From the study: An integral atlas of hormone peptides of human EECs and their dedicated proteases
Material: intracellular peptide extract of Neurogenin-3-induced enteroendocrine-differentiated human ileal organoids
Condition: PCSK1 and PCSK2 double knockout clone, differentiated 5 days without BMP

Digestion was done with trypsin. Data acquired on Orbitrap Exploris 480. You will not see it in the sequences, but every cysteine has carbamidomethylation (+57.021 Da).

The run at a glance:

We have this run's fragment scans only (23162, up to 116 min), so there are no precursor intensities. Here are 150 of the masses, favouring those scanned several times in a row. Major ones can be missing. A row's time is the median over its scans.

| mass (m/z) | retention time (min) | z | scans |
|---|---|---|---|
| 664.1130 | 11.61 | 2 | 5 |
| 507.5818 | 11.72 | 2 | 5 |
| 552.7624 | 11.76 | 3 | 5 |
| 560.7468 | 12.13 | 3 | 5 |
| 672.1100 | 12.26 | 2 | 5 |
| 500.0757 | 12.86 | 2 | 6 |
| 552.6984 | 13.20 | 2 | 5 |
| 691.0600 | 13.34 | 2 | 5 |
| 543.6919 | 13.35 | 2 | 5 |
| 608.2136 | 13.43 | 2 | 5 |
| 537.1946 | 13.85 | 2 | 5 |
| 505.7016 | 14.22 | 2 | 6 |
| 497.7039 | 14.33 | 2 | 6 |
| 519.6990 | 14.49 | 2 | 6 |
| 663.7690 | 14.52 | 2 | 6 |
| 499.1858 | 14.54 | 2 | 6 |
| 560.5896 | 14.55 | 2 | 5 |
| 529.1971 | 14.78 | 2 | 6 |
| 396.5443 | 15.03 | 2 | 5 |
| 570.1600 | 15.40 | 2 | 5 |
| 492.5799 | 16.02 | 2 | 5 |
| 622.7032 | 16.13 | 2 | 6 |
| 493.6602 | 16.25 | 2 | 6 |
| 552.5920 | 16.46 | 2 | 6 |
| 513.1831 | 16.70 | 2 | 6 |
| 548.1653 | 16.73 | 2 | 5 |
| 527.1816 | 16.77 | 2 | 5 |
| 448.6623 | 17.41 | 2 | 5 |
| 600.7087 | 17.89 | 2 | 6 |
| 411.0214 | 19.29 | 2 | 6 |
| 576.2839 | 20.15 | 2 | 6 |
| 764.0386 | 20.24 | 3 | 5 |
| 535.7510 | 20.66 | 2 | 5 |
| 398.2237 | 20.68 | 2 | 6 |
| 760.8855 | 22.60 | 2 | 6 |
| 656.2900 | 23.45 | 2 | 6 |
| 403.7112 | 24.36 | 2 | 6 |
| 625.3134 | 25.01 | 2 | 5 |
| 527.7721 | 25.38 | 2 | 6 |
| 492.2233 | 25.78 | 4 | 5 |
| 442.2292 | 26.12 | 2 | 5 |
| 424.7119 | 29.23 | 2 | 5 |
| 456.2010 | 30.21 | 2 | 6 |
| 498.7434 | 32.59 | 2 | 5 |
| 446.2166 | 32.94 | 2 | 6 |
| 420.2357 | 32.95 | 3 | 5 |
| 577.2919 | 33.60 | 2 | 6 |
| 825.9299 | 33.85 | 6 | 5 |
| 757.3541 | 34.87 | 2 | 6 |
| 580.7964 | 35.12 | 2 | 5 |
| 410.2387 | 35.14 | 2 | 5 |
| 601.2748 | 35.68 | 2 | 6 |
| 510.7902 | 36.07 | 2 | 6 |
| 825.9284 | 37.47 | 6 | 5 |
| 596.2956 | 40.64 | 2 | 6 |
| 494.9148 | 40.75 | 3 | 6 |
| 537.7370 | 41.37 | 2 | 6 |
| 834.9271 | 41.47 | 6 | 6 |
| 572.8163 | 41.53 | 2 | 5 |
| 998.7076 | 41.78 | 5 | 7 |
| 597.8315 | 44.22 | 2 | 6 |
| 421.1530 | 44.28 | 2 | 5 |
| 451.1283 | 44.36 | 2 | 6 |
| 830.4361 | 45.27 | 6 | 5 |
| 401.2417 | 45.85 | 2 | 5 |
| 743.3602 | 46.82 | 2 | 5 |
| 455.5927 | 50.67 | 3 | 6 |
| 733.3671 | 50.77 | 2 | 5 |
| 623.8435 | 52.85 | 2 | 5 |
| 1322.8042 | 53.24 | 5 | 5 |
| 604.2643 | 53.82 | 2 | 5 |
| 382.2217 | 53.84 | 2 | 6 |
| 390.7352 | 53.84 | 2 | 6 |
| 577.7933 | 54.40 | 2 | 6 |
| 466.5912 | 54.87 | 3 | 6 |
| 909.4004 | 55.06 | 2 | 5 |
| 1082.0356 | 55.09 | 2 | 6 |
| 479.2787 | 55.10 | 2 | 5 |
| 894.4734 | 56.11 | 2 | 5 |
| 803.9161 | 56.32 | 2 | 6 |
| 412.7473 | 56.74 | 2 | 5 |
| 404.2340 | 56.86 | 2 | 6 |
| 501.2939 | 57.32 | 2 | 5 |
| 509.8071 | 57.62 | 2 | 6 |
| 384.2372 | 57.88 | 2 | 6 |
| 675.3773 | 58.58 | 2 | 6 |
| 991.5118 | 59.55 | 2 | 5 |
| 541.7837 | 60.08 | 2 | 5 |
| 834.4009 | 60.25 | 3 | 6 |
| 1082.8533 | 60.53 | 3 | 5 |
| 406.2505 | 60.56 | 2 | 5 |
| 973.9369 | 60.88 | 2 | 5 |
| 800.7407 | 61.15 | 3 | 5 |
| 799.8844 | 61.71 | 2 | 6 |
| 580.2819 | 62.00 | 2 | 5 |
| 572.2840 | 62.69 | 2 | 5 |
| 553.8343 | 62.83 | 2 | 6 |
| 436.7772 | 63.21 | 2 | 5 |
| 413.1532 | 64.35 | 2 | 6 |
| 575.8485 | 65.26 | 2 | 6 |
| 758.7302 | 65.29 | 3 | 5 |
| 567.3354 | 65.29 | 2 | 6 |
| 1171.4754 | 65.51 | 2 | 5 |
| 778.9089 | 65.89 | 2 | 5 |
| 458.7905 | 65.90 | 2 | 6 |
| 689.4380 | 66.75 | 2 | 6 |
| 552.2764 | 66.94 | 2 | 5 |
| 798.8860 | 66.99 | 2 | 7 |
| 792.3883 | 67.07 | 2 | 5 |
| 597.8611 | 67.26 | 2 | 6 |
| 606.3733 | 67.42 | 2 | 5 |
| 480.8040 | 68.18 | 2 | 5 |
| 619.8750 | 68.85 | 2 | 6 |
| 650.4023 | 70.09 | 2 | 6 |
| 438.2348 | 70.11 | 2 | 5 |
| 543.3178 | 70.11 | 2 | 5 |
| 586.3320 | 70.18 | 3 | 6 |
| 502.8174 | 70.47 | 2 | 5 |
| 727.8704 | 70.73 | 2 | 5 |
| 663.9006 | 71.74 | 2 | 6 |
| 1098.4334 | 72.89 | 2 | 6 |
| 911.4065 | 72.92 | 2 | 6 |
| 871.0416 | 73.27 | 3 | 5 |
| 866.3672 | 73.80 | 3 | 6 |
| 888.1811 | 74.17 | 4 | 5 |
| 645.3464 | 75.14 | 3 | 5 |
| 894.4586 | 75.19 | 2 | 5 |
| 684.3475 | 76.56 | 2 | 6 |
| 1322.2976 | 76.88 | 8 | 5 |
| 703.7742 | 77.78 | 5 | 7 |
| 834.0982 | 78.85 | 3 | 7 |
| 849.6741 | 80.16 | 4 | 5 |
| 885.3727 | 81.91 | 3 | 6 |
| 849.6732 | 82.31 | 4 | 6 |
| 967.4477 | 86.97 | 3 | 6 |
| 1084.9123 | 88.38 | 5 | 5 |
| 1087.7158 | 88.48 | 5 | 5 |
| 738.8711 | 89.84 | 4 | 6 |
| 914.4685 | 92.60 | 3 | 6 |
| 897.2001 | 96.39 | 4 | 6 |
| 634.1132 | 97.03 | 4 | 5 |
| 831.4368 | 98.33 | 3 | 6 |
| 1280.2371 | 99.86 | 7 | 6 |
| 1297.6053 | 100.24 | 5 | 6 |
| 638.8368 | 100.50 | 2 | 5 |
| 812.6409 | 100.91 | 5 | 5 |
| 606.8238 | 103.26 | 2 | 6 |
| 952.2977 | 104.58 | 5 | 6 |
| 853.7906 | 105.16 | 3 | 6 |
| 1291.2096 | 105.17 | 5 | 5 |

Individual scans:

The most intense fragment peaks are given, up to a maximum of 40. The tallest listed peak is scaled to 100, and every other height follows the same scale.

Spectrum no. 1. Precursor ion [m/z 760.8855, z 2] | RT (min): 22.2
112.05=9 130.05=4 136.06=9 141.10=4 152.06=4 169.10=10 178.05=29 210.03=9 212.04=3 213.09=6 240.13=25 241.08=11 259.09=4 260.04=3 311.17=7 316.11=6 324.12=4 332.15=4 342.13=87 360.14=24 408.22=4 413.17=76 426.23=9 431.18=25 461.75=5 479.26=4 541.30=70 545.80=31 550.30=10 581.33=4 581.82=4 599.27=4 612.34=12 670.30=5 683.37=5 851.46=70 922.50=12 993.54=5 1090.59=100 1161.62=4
Possible identities:
1) [+42.0106]-SETAPAAPAAAPPAEK: 0.99
Peak identities: y5 541.30 | y6 612.34 | y7 683.37 | y9 851.46 | y9++ 426.23 | y10 922.50 | y10++ 461.75 | y11 993.54 | y12 1090.59 | y12++ 545.80 | y13 1161.62 | b1 130.05 | b2 259.09 | b3 360.14 | b4 431.18 | b6 599.27 | b7 670.30 | b2-H2O 241.08 | b3-H2O 342.13 | b4-H2O 413.17 | a3 332.15 | internal AP-CO 141.10 | internal AP 169.10 | internal APA 240.13 | internal APAA 311.17 | internal PAAPA 408.22 | internal PAAPAA 479.26

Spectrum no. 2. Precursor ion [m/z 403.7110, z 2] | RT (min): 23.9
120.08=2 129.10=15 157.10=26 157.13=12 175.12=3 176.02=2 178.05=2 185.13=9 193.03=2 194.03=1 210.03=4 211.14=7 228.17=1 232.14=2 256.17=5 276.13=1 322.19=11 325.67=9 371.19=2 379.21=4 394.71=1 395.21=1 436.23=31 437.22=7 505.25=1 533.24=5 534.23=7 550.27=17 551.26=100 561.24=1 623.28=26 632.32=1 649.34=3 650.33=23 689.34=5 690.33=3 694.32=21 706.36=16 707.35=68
Possible identities:
1) VGVN[+0.9840]GFGR: 0.99
Peak identities: y1 175.12 | y2 232.14 | y3 379.21 | y4 436.23 | y5 551.26 | y5++ 276.13 | y6 650.33 | y6++ 325.67 | y7 707.35 | b2 157.10 | b3 256.17 | b4 371.19 | y5-NH3 534.23 | a2 129.10 | a3 228.17 | precursor-H2O++ 394.71 | immonium F 120.08

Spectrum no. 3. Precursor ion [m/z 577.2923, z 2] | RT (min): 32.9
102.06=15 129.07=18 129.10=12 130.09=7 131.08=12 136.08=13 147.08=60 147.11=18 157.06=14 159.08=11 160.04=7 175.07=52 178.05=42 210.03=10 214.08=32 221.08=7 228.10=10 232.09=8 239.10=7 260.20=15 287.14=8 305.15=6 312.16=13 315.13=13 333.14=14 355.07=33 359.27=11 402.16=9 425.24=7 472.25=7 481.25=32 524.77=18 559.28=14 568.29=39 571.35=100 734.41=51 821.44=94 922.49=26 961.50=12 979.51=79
Possible identities:
1) SSGTSYPDVLK: 0.99
Peak identities: y1 147.11 | y2 260.20 | y3 359.27 | y5 571.35 | y6 734.41 | y7 821.44 | y8 922.49 | y9 979.51 | b2 175.07 | b3 232.09 | b4 333.14 | y1-H2O 129.10 | y1-NH3 130.09 | y9-H2O 961.50 | y9-H2O++ 481.25 | y10-H2O++ 524.77 | b2-H2O 157.06 | b3-H2O 214.08 | b4-H2O 315.13 | b5-H2O 402.16 | a2 147.08 | a4 305.15 | precursor-H2O++ 568.29 | internal GT-CO 131.08 | internal GT 159.08 | internal PDV 312.16 | internal PDVL 425.24 | immonium Y 136.08

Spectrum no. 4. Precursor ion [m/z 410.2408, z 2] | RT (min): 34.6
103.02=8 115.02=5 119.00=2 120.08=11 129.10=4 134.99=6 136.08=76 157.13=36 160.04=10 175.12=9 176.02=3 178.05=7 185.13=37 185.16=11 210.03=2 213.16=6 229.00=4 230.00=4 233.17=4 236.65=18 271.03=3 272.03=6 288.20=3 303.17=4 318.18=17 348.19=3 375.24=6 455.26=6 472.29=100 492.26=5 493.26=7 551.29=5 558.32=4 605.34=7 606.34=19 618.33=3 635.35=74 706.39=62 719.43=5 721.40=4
Possible identities:
1) IAYPSLR: 0.99
Peak identities: y1 175.12 | y2 288.20 | y3 375.24 | y4 472.29 | y4++ 236.65 | y5 635.35 | y5++ 318.18 | y6 706.39 | b2 185.13 | b3 348.19 | y4-NH3 455.26 | a2 157.13 | immonium Y 136.08

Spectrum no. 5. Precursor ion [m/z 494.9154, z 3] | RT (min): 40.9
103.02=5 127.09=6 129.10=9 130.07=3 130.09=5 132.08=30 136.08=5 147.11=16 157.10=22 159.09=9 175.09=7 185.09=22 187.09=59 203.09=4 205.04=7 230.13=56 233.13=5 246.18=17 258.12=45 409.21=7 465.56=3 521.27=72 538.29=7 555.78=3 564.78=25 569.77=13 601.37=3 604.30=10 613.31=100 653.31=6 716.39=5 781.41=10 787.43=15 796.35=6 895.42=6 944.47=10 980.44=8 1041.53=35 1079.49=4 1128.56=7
Possible identities:
1) AWPSPYKDYEVK: 0.99
Peak identities: y1 147.11 | y2 246.18 | y4 538.29 | y5 653.31 | y6 781.41 | y7 944.47 | y8 1041.53 | y8++ 521.27 | y9 1128.56 | y9++ 564.78 | y10++ 613.31 | y10+++ 409.21 | b2 258.12 | y1-H2O 129.10 | y1-NH3 130.09 | y9-H2O++ 555.78 | y10-H2O++ 604.30 | a2 230.13 | internal PS-CO 157.10 | internal PS 185.09 | internal PYKDYE 796.35 | immonium Y 136.08 | immonium W 159.09

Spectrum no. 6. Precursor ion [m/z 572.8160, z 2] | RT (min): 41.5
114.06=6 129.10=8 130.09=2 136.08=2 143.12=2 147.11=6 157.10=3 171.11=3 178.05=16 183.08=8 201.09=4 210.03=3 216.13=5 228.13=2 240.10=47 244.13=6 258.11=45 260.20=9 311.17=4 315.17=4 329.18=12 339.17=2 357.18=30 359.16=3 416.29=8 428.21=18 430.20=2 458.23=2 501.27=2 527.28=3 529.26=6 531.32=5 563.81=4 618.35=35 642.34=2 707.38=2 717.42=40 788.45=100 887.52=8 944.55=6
Possible identities:
1) [+42.0106]-ASGVAVSDGVIK: 0.99
Peak identities: y1 147.11 | y2 260.20 | y4 416.29 | y5 531.32 | y6 618.35 | y7 717.42 | y8 788.45 | y9 887.52 | y10 944.55 | b1 114.06 | b2 201.09 | b3 258.11 | b4 357.18 | b5 428.21 | b6 527.28 | y1-H2O 129.10 | y1-NH3 130.09 | b2-H2O 183.08 | b3-H2O 240.10 | b4-H2O 339.17 | a4 329.18 | precursor-H2O++ 563.81 | internal VA-CO 143.12 | internal GV 157.10 | internal VA 171.11 | internal GVA 228.13 | internal SGV 244.13 | internal SGVA 315.17 | internal VSDG 359.16

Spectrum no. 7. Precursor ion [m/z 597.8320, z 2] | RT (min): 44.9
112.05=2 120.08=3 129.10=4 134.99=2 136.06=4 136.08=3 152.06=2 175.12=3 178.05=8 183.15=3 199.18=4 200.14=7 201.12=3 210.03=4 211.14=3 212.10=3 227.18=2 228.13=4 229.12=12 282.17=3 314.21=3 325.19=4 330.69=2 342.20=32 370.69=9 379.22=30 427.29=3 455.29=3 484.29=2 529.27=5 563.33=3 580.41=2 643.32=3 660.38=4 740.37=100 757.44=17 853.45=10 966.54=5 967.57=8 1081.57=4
Possible identities:
1) IDIIPNPQER: 0.99
Peak identities: y1 175.12 | y4 529.27 | y5 643.32 | y6 740.37 | y6++ 370.69 | y7 853.45 | y8 966.54 | y9 1081.57 | b2 229.12 | b3 342.20 | b4 455.29 | a2 201.12 | a3 314.21 | a4 427.29 | internal IP-CO 183.15 | internal II-CO 199.18 | internal IP 211.14 | internal PN 212.10 | internal II 227.18 | internal IPN 325.19

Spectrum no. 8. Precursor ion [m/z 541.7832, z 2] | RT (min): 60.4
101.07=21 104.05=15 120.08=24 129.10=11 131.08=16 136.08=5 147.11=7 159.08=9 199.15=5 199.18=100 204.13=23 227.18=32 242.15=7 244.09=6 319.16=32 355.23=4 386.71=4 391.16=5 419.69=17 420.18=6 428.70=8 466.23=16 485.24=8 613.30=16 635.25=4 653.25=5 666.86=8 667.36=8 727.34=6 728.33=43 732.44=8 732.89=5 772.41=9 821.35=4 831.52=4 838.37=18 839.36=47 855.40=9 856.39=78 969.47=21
Possible identities:
1) LLQDFFN[+0.9840]GK: 0.99
Peak identities: y1 147.11 | y2 204.13 | y3 319.16 | y4 466.23 | y5 613.30 | y6 728.33 | y7 856.39 | y7++ 428.70 | y8 969.47 | y8++ 485.24 | b2 227.18 | b3 355.23 | y1-H2O 129.10 | y7-H2O 838.37 | y7-NH3 839.36 | y7-H2O++ 419.69 | y7-NH3++ 420.18 | a2 199.18 | internal LQ 242.15 | internal QD 244.09 | internal QDF 391.16 | immonium Q 101.07 | immonium F 120.08

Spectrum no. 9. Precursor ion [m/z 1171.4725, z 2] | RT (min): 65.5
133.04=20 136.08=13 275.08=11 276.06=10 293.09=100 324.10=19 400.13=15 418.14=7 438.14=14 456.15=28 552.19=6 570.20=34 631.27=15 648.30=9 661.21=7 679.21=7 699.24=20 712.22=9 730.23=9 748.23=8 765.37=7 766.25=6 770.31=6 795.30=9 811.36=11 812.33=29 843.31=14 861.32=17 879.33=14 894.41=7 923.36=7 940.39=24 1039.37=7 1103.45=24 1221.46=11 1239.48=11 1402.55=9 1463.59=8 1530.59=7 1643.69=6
Possible identities:
1) EQCCTSICSLYQLENYCN: 0.99
Peak identities: y2 293.09 | y3 456.15 | y4 570.20 | y5 699.24 | y6 812.33 | y7 940.39 | y8 1103.45 | y11 1463.59 | b3 418.14 | b5 679.21 | b6 766.25 | b7 879.33 | b8 1039.37 | b10 1239.48 | b11 1402.55 | b12 1530.59 | b13 1643.69 | y2-H2O 275.08 | y2-NH3 276.06 | y3-H2O 438.14 | y4-H2O 552.19 | y6-NH3 795.30 | y7-NH3 923.36 | b3-H2O 400.13 | b5-H2O 661.21 | b7-H2O 861.32 | b10-H2O 1221.46 | internal YC 324.10 | immonium C(cam) 133.04 | immonium Y 136.08

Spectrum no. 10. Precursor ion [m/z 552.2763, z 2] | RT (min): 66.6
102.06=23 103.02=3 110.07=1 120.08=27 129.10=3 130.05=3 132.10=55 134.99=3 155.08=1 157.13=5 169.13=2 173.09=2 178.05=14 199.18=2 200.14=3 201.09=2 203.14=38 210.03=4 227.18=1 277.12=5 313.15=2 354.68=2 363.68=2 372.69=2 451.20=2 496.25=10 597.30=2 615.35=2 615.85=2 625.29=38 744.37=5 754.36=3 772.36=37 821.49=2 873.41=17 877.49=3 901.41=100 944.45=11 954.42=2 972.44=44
Possible identities:
1) [-17.0265]-QRIDEFEAL: 0.99
Peak identities: y1 132.10 | y2 203.14 | b4 496.25 | b5 625.29 | b5++ 313.15 | b6 772.36 | b7 901.41 | b7++ 451.20 | b8 972.44 | b6-H2O 754.36 | a5 597.30 | a6 744.37 | a7 873.41 | a8 944.45 | internal EA-CO 173.09 | internal EA 201.09 | internal EF 277.12 | immonium E 102.06 | immonium F 120.08

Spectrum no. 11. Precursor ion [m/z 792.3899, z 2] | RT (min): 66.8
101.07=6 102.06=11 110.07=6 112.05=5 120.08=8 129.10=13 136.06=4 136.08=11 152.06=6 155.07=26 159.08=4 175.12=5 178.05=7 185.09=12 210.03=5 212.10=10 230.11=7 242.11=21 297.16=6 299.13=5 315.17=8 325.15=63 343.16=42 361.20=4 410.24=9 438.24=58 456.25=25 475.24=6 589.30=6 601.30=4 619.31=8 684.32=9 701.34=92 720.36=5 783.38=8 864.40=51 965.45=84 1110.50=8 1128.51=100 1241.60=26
Possible identities:
1) [+42.0106]-AAGTLYTYPENWR: 0.99
Peak identities: y1 175.12 | y2 361.20 | y3 475.24 | y5 701.34 | y6 864.40 | y7 965.45 | y8 1128.51 | y9 1241.60 | b2 185.09 | b3 242.11 | b4 343.16 | b5 456.25 | b6 619.31 | b7 720.36 | y8-H2O 1110.50 | b4-H2O 325.15 | b5-H2O 438.24 | b6-H2O 601.30 | a4 315.17 | precursor-H2O++ 783.38 | internal GT 159.08 | internal AGT-H2O 212.10 | internal AGT 230.11 | immonium E 102.06 | immonium Y 136.08

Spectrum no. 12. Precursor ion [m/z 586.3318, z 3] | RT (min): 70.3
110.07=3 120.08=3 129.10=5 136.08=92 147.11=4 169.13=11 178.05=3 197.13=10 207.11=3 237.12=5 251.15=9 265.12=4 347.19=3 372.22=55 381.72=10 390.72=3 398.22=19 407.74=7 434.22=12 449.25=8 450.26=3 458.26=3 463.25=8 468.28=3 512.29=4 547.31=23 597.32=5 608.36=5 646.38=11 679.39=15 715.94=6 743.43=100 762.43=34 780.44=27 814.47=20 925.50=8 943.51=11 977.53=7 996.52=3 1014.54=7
Possible identities:
1) IHFPLATYAPVISAEK: 0.99
Peak identities: y1 147.11 | y3 347.19 | y4 434.22 | y5 547.31 | y6 646.38 | y7 743.43 | y7++ 372.22 | y8 814.47 | y8++ 407.74 | y9 977.53 | b2 251.15 | b3 398.22 | b5 608.36 | b6 679.39 | b7 780.44 | b7++ 390.72 | b8 943.51 | b9 1014.54 | y1-H2O 129.10 | b7-H2O 762.43 | b7-H2O++ 381.72 | b8-H2O 925.50 | b8-H2O++ 463.25 | b9-H2O 996.52 | internal PV-CO 169.13 | internal PV 197.13 | internal TY-CO 237.12 | internal TY 265.12 | internal PVISA 468.28 | internal PVISAE 597.32 | immonium H 110.07 | immonium F 120.08 | immonium Y 136.08

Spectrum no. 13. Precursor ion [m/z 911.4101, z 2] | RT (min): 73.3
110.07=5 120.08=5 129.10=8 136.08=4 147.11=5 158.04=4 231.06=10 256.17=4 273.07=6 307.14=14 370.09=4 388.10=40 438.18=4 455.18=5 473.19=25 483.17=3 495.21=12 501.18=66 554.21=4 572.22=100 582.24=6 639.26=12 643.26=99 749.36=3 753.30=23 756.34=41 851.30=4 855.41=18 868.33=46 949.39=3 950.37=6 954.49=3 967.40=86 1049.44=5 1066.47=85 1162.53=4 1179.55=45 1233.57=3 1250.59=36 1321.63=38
Possible identities:
1) [+42.0106]-DDDIAALVVDNGSGMCK: 0.99
Peak identities: y1 147.11 | y2 307.14 | y3 438.18 | y4 495.21 | y5 582.24 | y6 639.26 | y7 753.30 | y8 868.33 | y9 967.40 | y10 1066.47 | y11 1179.55 | y12 1250.59 | y13 1321.63 | b1 158.04 | b2 273.07 | b3 388.10 | b4 501.18 | b5 572.22 | b6 643.26 | b7 756.34 | b8 855.41 | y1-H2O 129.10 | y8-NH3 851.30 | y9-H2O 949.39 | y9-NH3 950.37 | y10-NH3 1049.44 | y11-NH3 1162.53 | y12-NH3 1233.57 | b3-H2O 370.09 | b4-H2O 483.17 | b5-H2O 554.21 | a4 473.19 | internal DD 231.06 | internal IAA 256.17

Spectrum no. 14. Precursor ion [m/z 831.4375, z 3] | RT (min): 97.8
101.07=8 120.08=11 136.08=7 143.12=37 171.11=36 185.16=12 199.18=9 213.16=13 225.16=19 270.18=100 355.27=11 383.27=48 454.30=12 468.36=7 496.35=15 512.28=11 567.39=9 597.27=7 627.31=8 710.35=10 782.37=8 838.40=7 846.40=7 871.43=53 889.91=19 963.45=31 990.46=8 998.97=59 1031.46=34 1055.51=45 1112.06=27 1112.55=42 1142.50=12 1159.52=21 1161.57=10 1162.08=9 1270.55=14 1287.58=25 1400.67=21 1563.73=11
Possible identities:
1) GLVLIAFSQYLQQCPFDEHVK: 0.99
Peak identities: y4 512.28 | y5 627.31 | y7 871.43 | y8 1031.46 | y9 1159.52 | y10 1287.58 | y11 1400.67 | y12 1563.73 | y12++ 782.37 | y13++ 846.40 | y14++ 889.91 | y15++ 963.45 | y16++ 998.97 | y17++ 1055.51 | y18++ 1112.06 | b2 171.11 | b3 270.18 | b4 383.27 | b5 496.35 | b6 567.39 | y9-NH3 1142.50 | y10-NH3 1270.55 | y16-NH3++ 990.46 | a2 143.12 | a4 355.27 | internal LV-CO 185.16 | internal LV 213.16 | immonium Q 101.07 | immonium F 120.08 | immonium Y 136.08 | y18++ iso1 1112.55

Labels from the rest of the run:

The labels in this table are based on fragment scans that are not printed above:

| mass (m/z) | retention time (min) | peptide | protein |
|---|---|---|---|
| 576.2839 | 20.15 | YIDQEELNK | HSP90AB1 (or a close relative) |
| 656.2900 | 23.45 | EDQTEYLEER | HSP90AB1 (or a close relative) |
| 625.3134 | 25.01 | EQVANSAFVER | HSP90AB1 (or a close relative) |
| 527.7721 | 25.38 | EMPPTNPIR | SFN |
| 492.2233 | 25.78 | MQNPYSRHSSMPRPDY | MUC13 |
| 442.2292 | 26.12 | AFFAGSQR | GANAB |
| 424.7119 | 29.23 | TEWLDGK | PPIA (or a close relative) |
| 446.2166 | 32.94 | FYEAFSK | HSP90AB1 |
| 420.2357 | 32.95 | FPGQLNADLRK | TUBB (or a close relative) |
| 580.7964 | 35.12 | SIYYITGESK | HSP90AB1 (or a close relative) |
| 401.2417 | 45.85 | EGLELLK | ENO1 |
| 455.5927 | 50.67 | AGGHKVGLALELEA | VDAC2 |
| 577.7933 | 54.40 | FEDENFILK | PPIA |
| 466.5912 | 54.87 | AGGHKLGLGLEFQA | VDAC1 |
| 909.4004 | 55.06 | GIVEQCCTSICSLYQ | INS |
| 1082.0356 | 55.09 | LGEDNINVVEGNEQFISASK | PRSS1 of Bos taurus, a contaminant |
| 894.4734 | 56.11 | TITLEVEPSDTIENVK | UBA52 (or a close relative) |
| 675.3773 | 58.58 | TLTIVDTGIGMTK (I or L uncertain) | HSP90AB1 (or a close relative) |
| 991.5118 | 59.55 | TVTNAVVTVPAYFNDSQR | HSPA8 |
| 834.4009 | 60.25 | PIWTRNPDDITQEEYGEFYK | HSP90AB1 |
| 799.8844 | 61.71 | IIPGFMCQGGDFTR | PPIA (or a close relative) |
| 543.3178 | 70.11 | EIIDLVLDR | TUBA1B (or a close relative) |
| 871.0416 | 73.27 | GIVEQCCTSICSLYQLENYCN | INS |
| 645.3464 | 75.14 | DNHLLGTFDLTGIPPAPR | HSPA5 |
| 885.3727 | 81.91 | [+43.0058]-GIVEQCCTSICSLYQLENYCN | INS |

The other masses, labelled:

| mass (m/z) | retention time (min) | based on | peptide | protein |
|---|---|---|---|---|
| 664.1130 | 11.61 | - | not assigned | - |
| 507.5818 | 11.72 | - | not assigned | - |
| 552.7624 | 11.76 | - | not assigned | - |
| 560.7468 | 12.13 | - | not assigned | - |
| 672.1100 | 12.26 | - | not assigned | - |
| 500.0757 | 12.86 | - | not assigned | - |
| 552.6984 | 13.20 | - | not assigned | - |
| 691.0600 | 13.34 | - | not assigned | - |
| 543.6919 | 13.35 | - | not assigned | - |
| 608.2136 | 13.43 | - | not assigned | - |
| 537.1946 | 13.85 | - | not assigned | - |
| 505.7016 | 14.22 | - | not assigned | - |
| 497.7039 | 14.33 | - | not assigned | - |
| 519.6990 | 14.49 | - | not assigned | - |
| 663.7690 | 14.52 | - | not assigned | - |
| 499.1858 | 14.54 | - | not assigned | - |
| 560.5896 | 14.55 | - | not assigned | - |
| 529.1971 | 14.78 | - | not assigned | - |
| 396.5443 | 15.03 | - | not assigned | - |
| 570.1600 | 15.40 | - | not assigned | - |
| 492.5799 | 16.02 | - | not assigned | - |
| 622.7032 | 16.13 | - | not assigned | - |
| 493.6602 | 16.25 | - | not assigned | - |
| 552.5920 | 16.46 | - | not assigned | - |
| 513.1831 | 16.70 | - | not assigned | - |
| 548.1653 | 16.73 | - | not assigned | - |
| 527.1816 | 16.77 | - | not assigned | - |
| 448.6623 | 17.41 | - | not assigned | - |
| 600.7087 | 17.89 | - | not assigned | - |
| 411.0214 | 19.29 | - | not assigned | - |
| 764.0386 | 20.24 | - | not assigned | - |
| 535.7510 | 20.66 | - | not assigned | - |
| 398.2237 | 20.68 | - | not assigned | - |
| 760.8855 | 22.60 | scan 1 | [+42.0106]-SETAPAAPAAAPPAEK | H1-2 |
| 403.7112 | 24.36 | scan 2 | VGVN[+0.9840]GFGR | GAPDH |
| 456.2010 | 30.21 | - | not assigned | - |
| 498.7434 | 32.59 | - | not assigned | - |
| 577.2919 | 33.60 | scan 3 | SSGTSYPDVLK | PRSS1 of Bos taurus, a contaminant |
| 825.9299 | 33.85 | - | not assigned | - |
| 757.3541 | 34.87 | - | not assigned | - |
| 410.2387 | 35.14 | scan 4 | IAYPSLR | MAGEA4 |
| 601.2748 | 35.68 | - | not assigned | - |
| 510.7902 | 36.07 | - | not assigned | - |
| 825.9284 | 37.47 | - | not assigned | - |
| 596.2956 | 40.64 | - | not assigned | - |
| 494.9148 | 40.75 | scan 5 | AWPSPYKDYEVK | GPRC5A |
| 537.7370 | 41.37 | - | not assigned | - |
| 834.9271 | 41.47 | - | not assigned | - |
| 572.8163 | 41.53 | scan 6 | [+42.0106]-ASGVAVSDGVIK | CFL1 |
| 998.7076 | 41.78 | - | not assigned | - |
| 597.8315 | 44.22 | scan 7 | IDIIPNPQER | HSP90AB1 (or a close relative) |
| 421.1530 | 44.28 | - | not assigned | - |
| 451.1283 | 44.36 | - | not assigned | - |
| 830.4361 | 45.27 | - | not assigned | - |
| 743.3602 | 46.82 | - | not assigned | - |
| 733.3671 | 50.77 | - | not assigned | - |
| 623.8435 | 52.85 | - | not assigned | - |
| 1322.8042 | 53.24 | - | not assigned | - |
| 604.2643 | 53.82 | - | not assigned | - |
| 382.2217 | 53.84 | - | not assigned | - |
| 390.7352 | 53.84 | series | likely an ethoxylated polymer, one of a series 44.026 Da apart in neutral mass | - |
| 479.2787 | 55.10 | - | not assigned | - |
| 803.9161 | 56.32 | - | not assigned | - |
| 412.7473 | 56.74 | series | likely an ethoxylated polymer, one of a series 44.026 Da apart in neutral mass | - |
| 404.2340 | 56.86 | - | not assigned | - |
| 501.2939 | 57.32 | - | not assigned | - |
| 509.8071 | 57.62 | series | likely an ethoxylated polymer, one of a series 44.026 Da apart in neutral mass | - |
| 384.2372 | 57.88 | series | likely an ethoxylated polymer, one of a series 44.026 Da apart in neutral mass | - |
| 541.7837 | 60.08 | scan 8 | LLQDFFN[+0.9840]GK | HSPA8 (or a close relative) |
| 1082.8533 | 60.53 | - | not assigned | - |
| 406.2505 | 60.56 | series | likely an ethoxylated polymer, one of a series 44.026 Da apart in neutral mass | - |
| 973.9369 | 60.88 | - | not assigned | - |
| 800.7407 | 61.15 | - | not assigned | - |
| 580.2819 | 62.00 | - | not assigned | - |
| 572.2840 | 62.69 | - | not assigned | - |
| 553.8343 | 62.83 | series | likely an ethoxylated polymer, one of a series 44.026 Da apart in neutral mass | - |
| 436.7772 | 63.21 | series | likely an ethoxylated polymer, one of a series 44.026 Da apart in neutral mass | - |
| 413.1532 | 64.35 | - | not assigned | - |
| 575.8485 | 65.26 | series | likely an ethoxylated polymer, one of a series 44.026 Da apart in neutral mass | - |
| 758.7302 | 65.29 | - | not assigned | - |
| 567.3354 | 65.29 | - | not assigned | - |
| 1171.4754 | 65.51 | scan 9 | EQCCTSICSLYQLENYCN | INS |
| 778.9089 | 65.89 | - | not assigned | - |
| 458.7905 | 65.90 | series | likely an ethoxylated polymer, one of a series 44.026 Da apart in neutral mass | - |
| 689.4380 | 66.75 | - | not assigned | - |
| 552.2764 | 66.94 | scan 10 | [-17.0265]-QRIDEFEAL | EZR |
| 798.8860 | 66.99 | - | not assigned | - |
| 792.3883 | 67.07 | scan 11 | [+42.0106]-AAGTLYTYPENWR | EEF1G |
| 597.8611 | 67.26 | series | likely an ethoxylated polymer, one of a series 44.026 Da apart in neutral mass | - |
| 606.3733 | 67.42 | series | likely an ethoxylated polymer, one of a series 44.026 Da apart in neutral mass | - |
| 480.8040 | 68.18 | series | likely an ethoxylated polymer, one of a series 44.026 Da apart in neutral mass | - |
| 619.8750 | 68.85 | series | likely an ethoxylated polymer, one of a series 44.026 Da apart in neutral mass | - |
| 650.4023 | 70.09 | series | likely an ethoxylated polymer, one of a series 44.026 Da apart in neutral mass | - |
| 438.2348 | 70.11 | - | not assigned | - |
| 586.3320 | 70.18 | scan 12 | IHFPLATYAPVISAEK | TUBA1B (or a close relative) |
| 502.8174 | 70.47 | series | likely an ethoxylated polymer, one of a series 44.026 Da apart in neutral mass | - |
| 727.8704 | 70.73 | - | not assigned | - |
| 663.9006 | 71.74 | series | likely an ethoxylated polymer, one of a series 44.026 Da apart in neutral mass | - |
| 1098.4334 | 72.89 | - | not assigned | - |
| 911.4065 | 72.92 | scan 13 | [+42.0106]-DDDIAALVVDNGSGMCK | ACTB |
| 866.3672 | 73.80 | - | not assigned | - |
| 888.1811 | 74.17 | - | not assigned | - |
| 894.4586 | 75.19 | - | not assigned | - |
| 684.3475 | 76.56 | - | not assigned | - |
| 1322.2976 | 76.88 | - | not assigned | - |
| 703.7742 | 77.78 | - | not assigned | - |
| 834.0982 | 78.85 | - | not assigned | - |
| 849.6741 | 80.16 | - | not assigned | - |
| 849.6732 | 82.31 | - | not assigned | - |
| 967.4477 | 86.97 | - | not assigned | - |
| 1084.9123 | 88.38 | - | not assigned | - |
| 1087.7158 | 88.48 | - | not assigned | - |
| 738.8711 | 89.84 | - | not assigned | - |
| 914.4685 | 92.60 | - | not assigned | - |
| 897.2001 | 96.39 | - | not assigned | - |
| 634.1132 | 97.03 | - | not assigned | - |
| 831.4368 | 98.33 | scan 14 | GLVLIAFSQYLQQCPFDEHVK | ALB of Bos taurus, a contaminant |
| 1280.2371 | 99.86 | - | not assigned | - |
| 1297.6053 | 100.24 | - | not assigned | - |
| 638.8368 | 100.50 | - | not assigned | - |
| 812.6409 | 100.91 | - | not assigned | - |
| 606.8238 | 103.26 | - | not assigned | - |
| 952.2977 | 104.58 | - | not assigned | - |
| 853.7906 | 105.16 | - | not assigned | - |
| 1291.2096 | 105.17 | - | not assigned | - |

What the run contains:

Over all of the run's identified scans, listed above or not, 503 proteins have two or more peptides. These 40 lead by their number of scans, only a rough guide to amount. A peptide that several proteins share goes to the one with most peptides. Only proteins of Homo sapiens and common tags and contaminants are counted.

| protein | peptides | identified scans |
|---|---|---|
| Heat shock protein HSP 90-beta (HSP90AB1, P08238) | 57 | 215 |
| Actin, cytoplasmic 1 (ACTB, P60709) | 54 | 139 |
| Serine protease 1 (PRSS1, P00760, Bos taurus), a common contaminant | 21 | 116 |
| Tubulin beta chain (TUBB, P07437) | 31 | 104 |
| Elongation factor 1-alpha 1 (EEF1A1, P68104) (or a close relative) | 29 | 94 |
| Tubulin alpha-1B chain (TUBA1B, P68363) (or a close relative) | 32 | 93 |
| Heat shock cognate 71 kDa protein (HSPA8, P11142) | 29 | 84 |
| Alpha-enolase (ENO1, P06733) | 31 | 79 |
| Elongation factor 2 (EEF2, P13639) | 32 | 73 |
| Pyruvate kinase PKM (PKM, P14618) | 30 | 66 |
| Glyceraldehyde-3-phosphate dehydrogenase (GAPDH, P04406) | 25 | 62 |
| Alpha-actinin-1 (ACTN1, P12814) | 35 | 60 |
| Insulin (INS, P01308) | 14 | 59 |
| Heat shock protein HSP 90-alpha (HSP90AA1, P07900) | 23 | 54 |
| Fatty acid synthase (FASN, P49327) | 40 | 53 |
| Keratin, type II cytoskeletal 8 (KRT8, P05787) | 34 | 53 |
| Ezrin (EZR, P15311) | 30 | 51 |
| Epidermal growth factor receptor (EGFR, P00533) | 27 | 48 |
| Endoplasmin (HSP90B1, P14625) | 26 | 47 |
| Peptidyl-prolyl cis-trans isomerase A (PPIA, P62937) | 13 | 47 |
| Annexin A2 (ANXA2, P07355) | 22 | 46 |
| Myosin-9 (MYH9, P35579) | 33 | 42 |
| 14-3-3 protein zeta/delta (YWHAZ, P63104) | 15 | 42 |
| Keratin, type I cytoskeletal 18 (KRT18, P05783) | 26 | 41 |
| L-lactate dehydrogenase A chain (LDHA, P00338) | 20 | 41 |
| Filamin-A (FLNA, P21333) | 26 | 39 |
| 60 kDa heat shock protein, mitochondrial (HSPD1, P10809) | 21 | 37 |
| Heat shock 70 kDa protein 1A (HSPA1A, P0DMV8) | 20 | 36 |
| Peroxiredoxin-1 (PRDX1, Q06830) | 13 | 36 |
| Endoplasmic reticulum chaperone BiP (HSPA5, P11021) | 19 | 34 |
| Albumin (ALB, P02769, Bos taurus), a common contaminant | 19 | 32 |
| Keratin, type II cytoskeletal 7 (KRT7, P08729) | 18 | 31 |
| Elongation factor 1-gamma (EEF1G, P26641) | 17 | 30 |
| Protein disulfide-isomerase (P4HB, P07237) | 19 | 29 |
| Heterogeneous nuclear ribonucleoproteins A2/B1 (HNRNPA2B1, P22626) | 17 | 29 |
| Glutathione S-transferase P (GSTP1, P09211) | 16 | 29 |
| Fructose-bisphosphate aldolase A (ALDOA, P04075) | 13 | 29 |
| Phosphoglycerate kinase 1 (PGK1, P00558) | 16 | 28 |
| Macrophage migration inhibitory factor (MIF, P14174) | 8 | 28 |
| Annexin A1 (ANXA1, P04083) | 16 | 27 |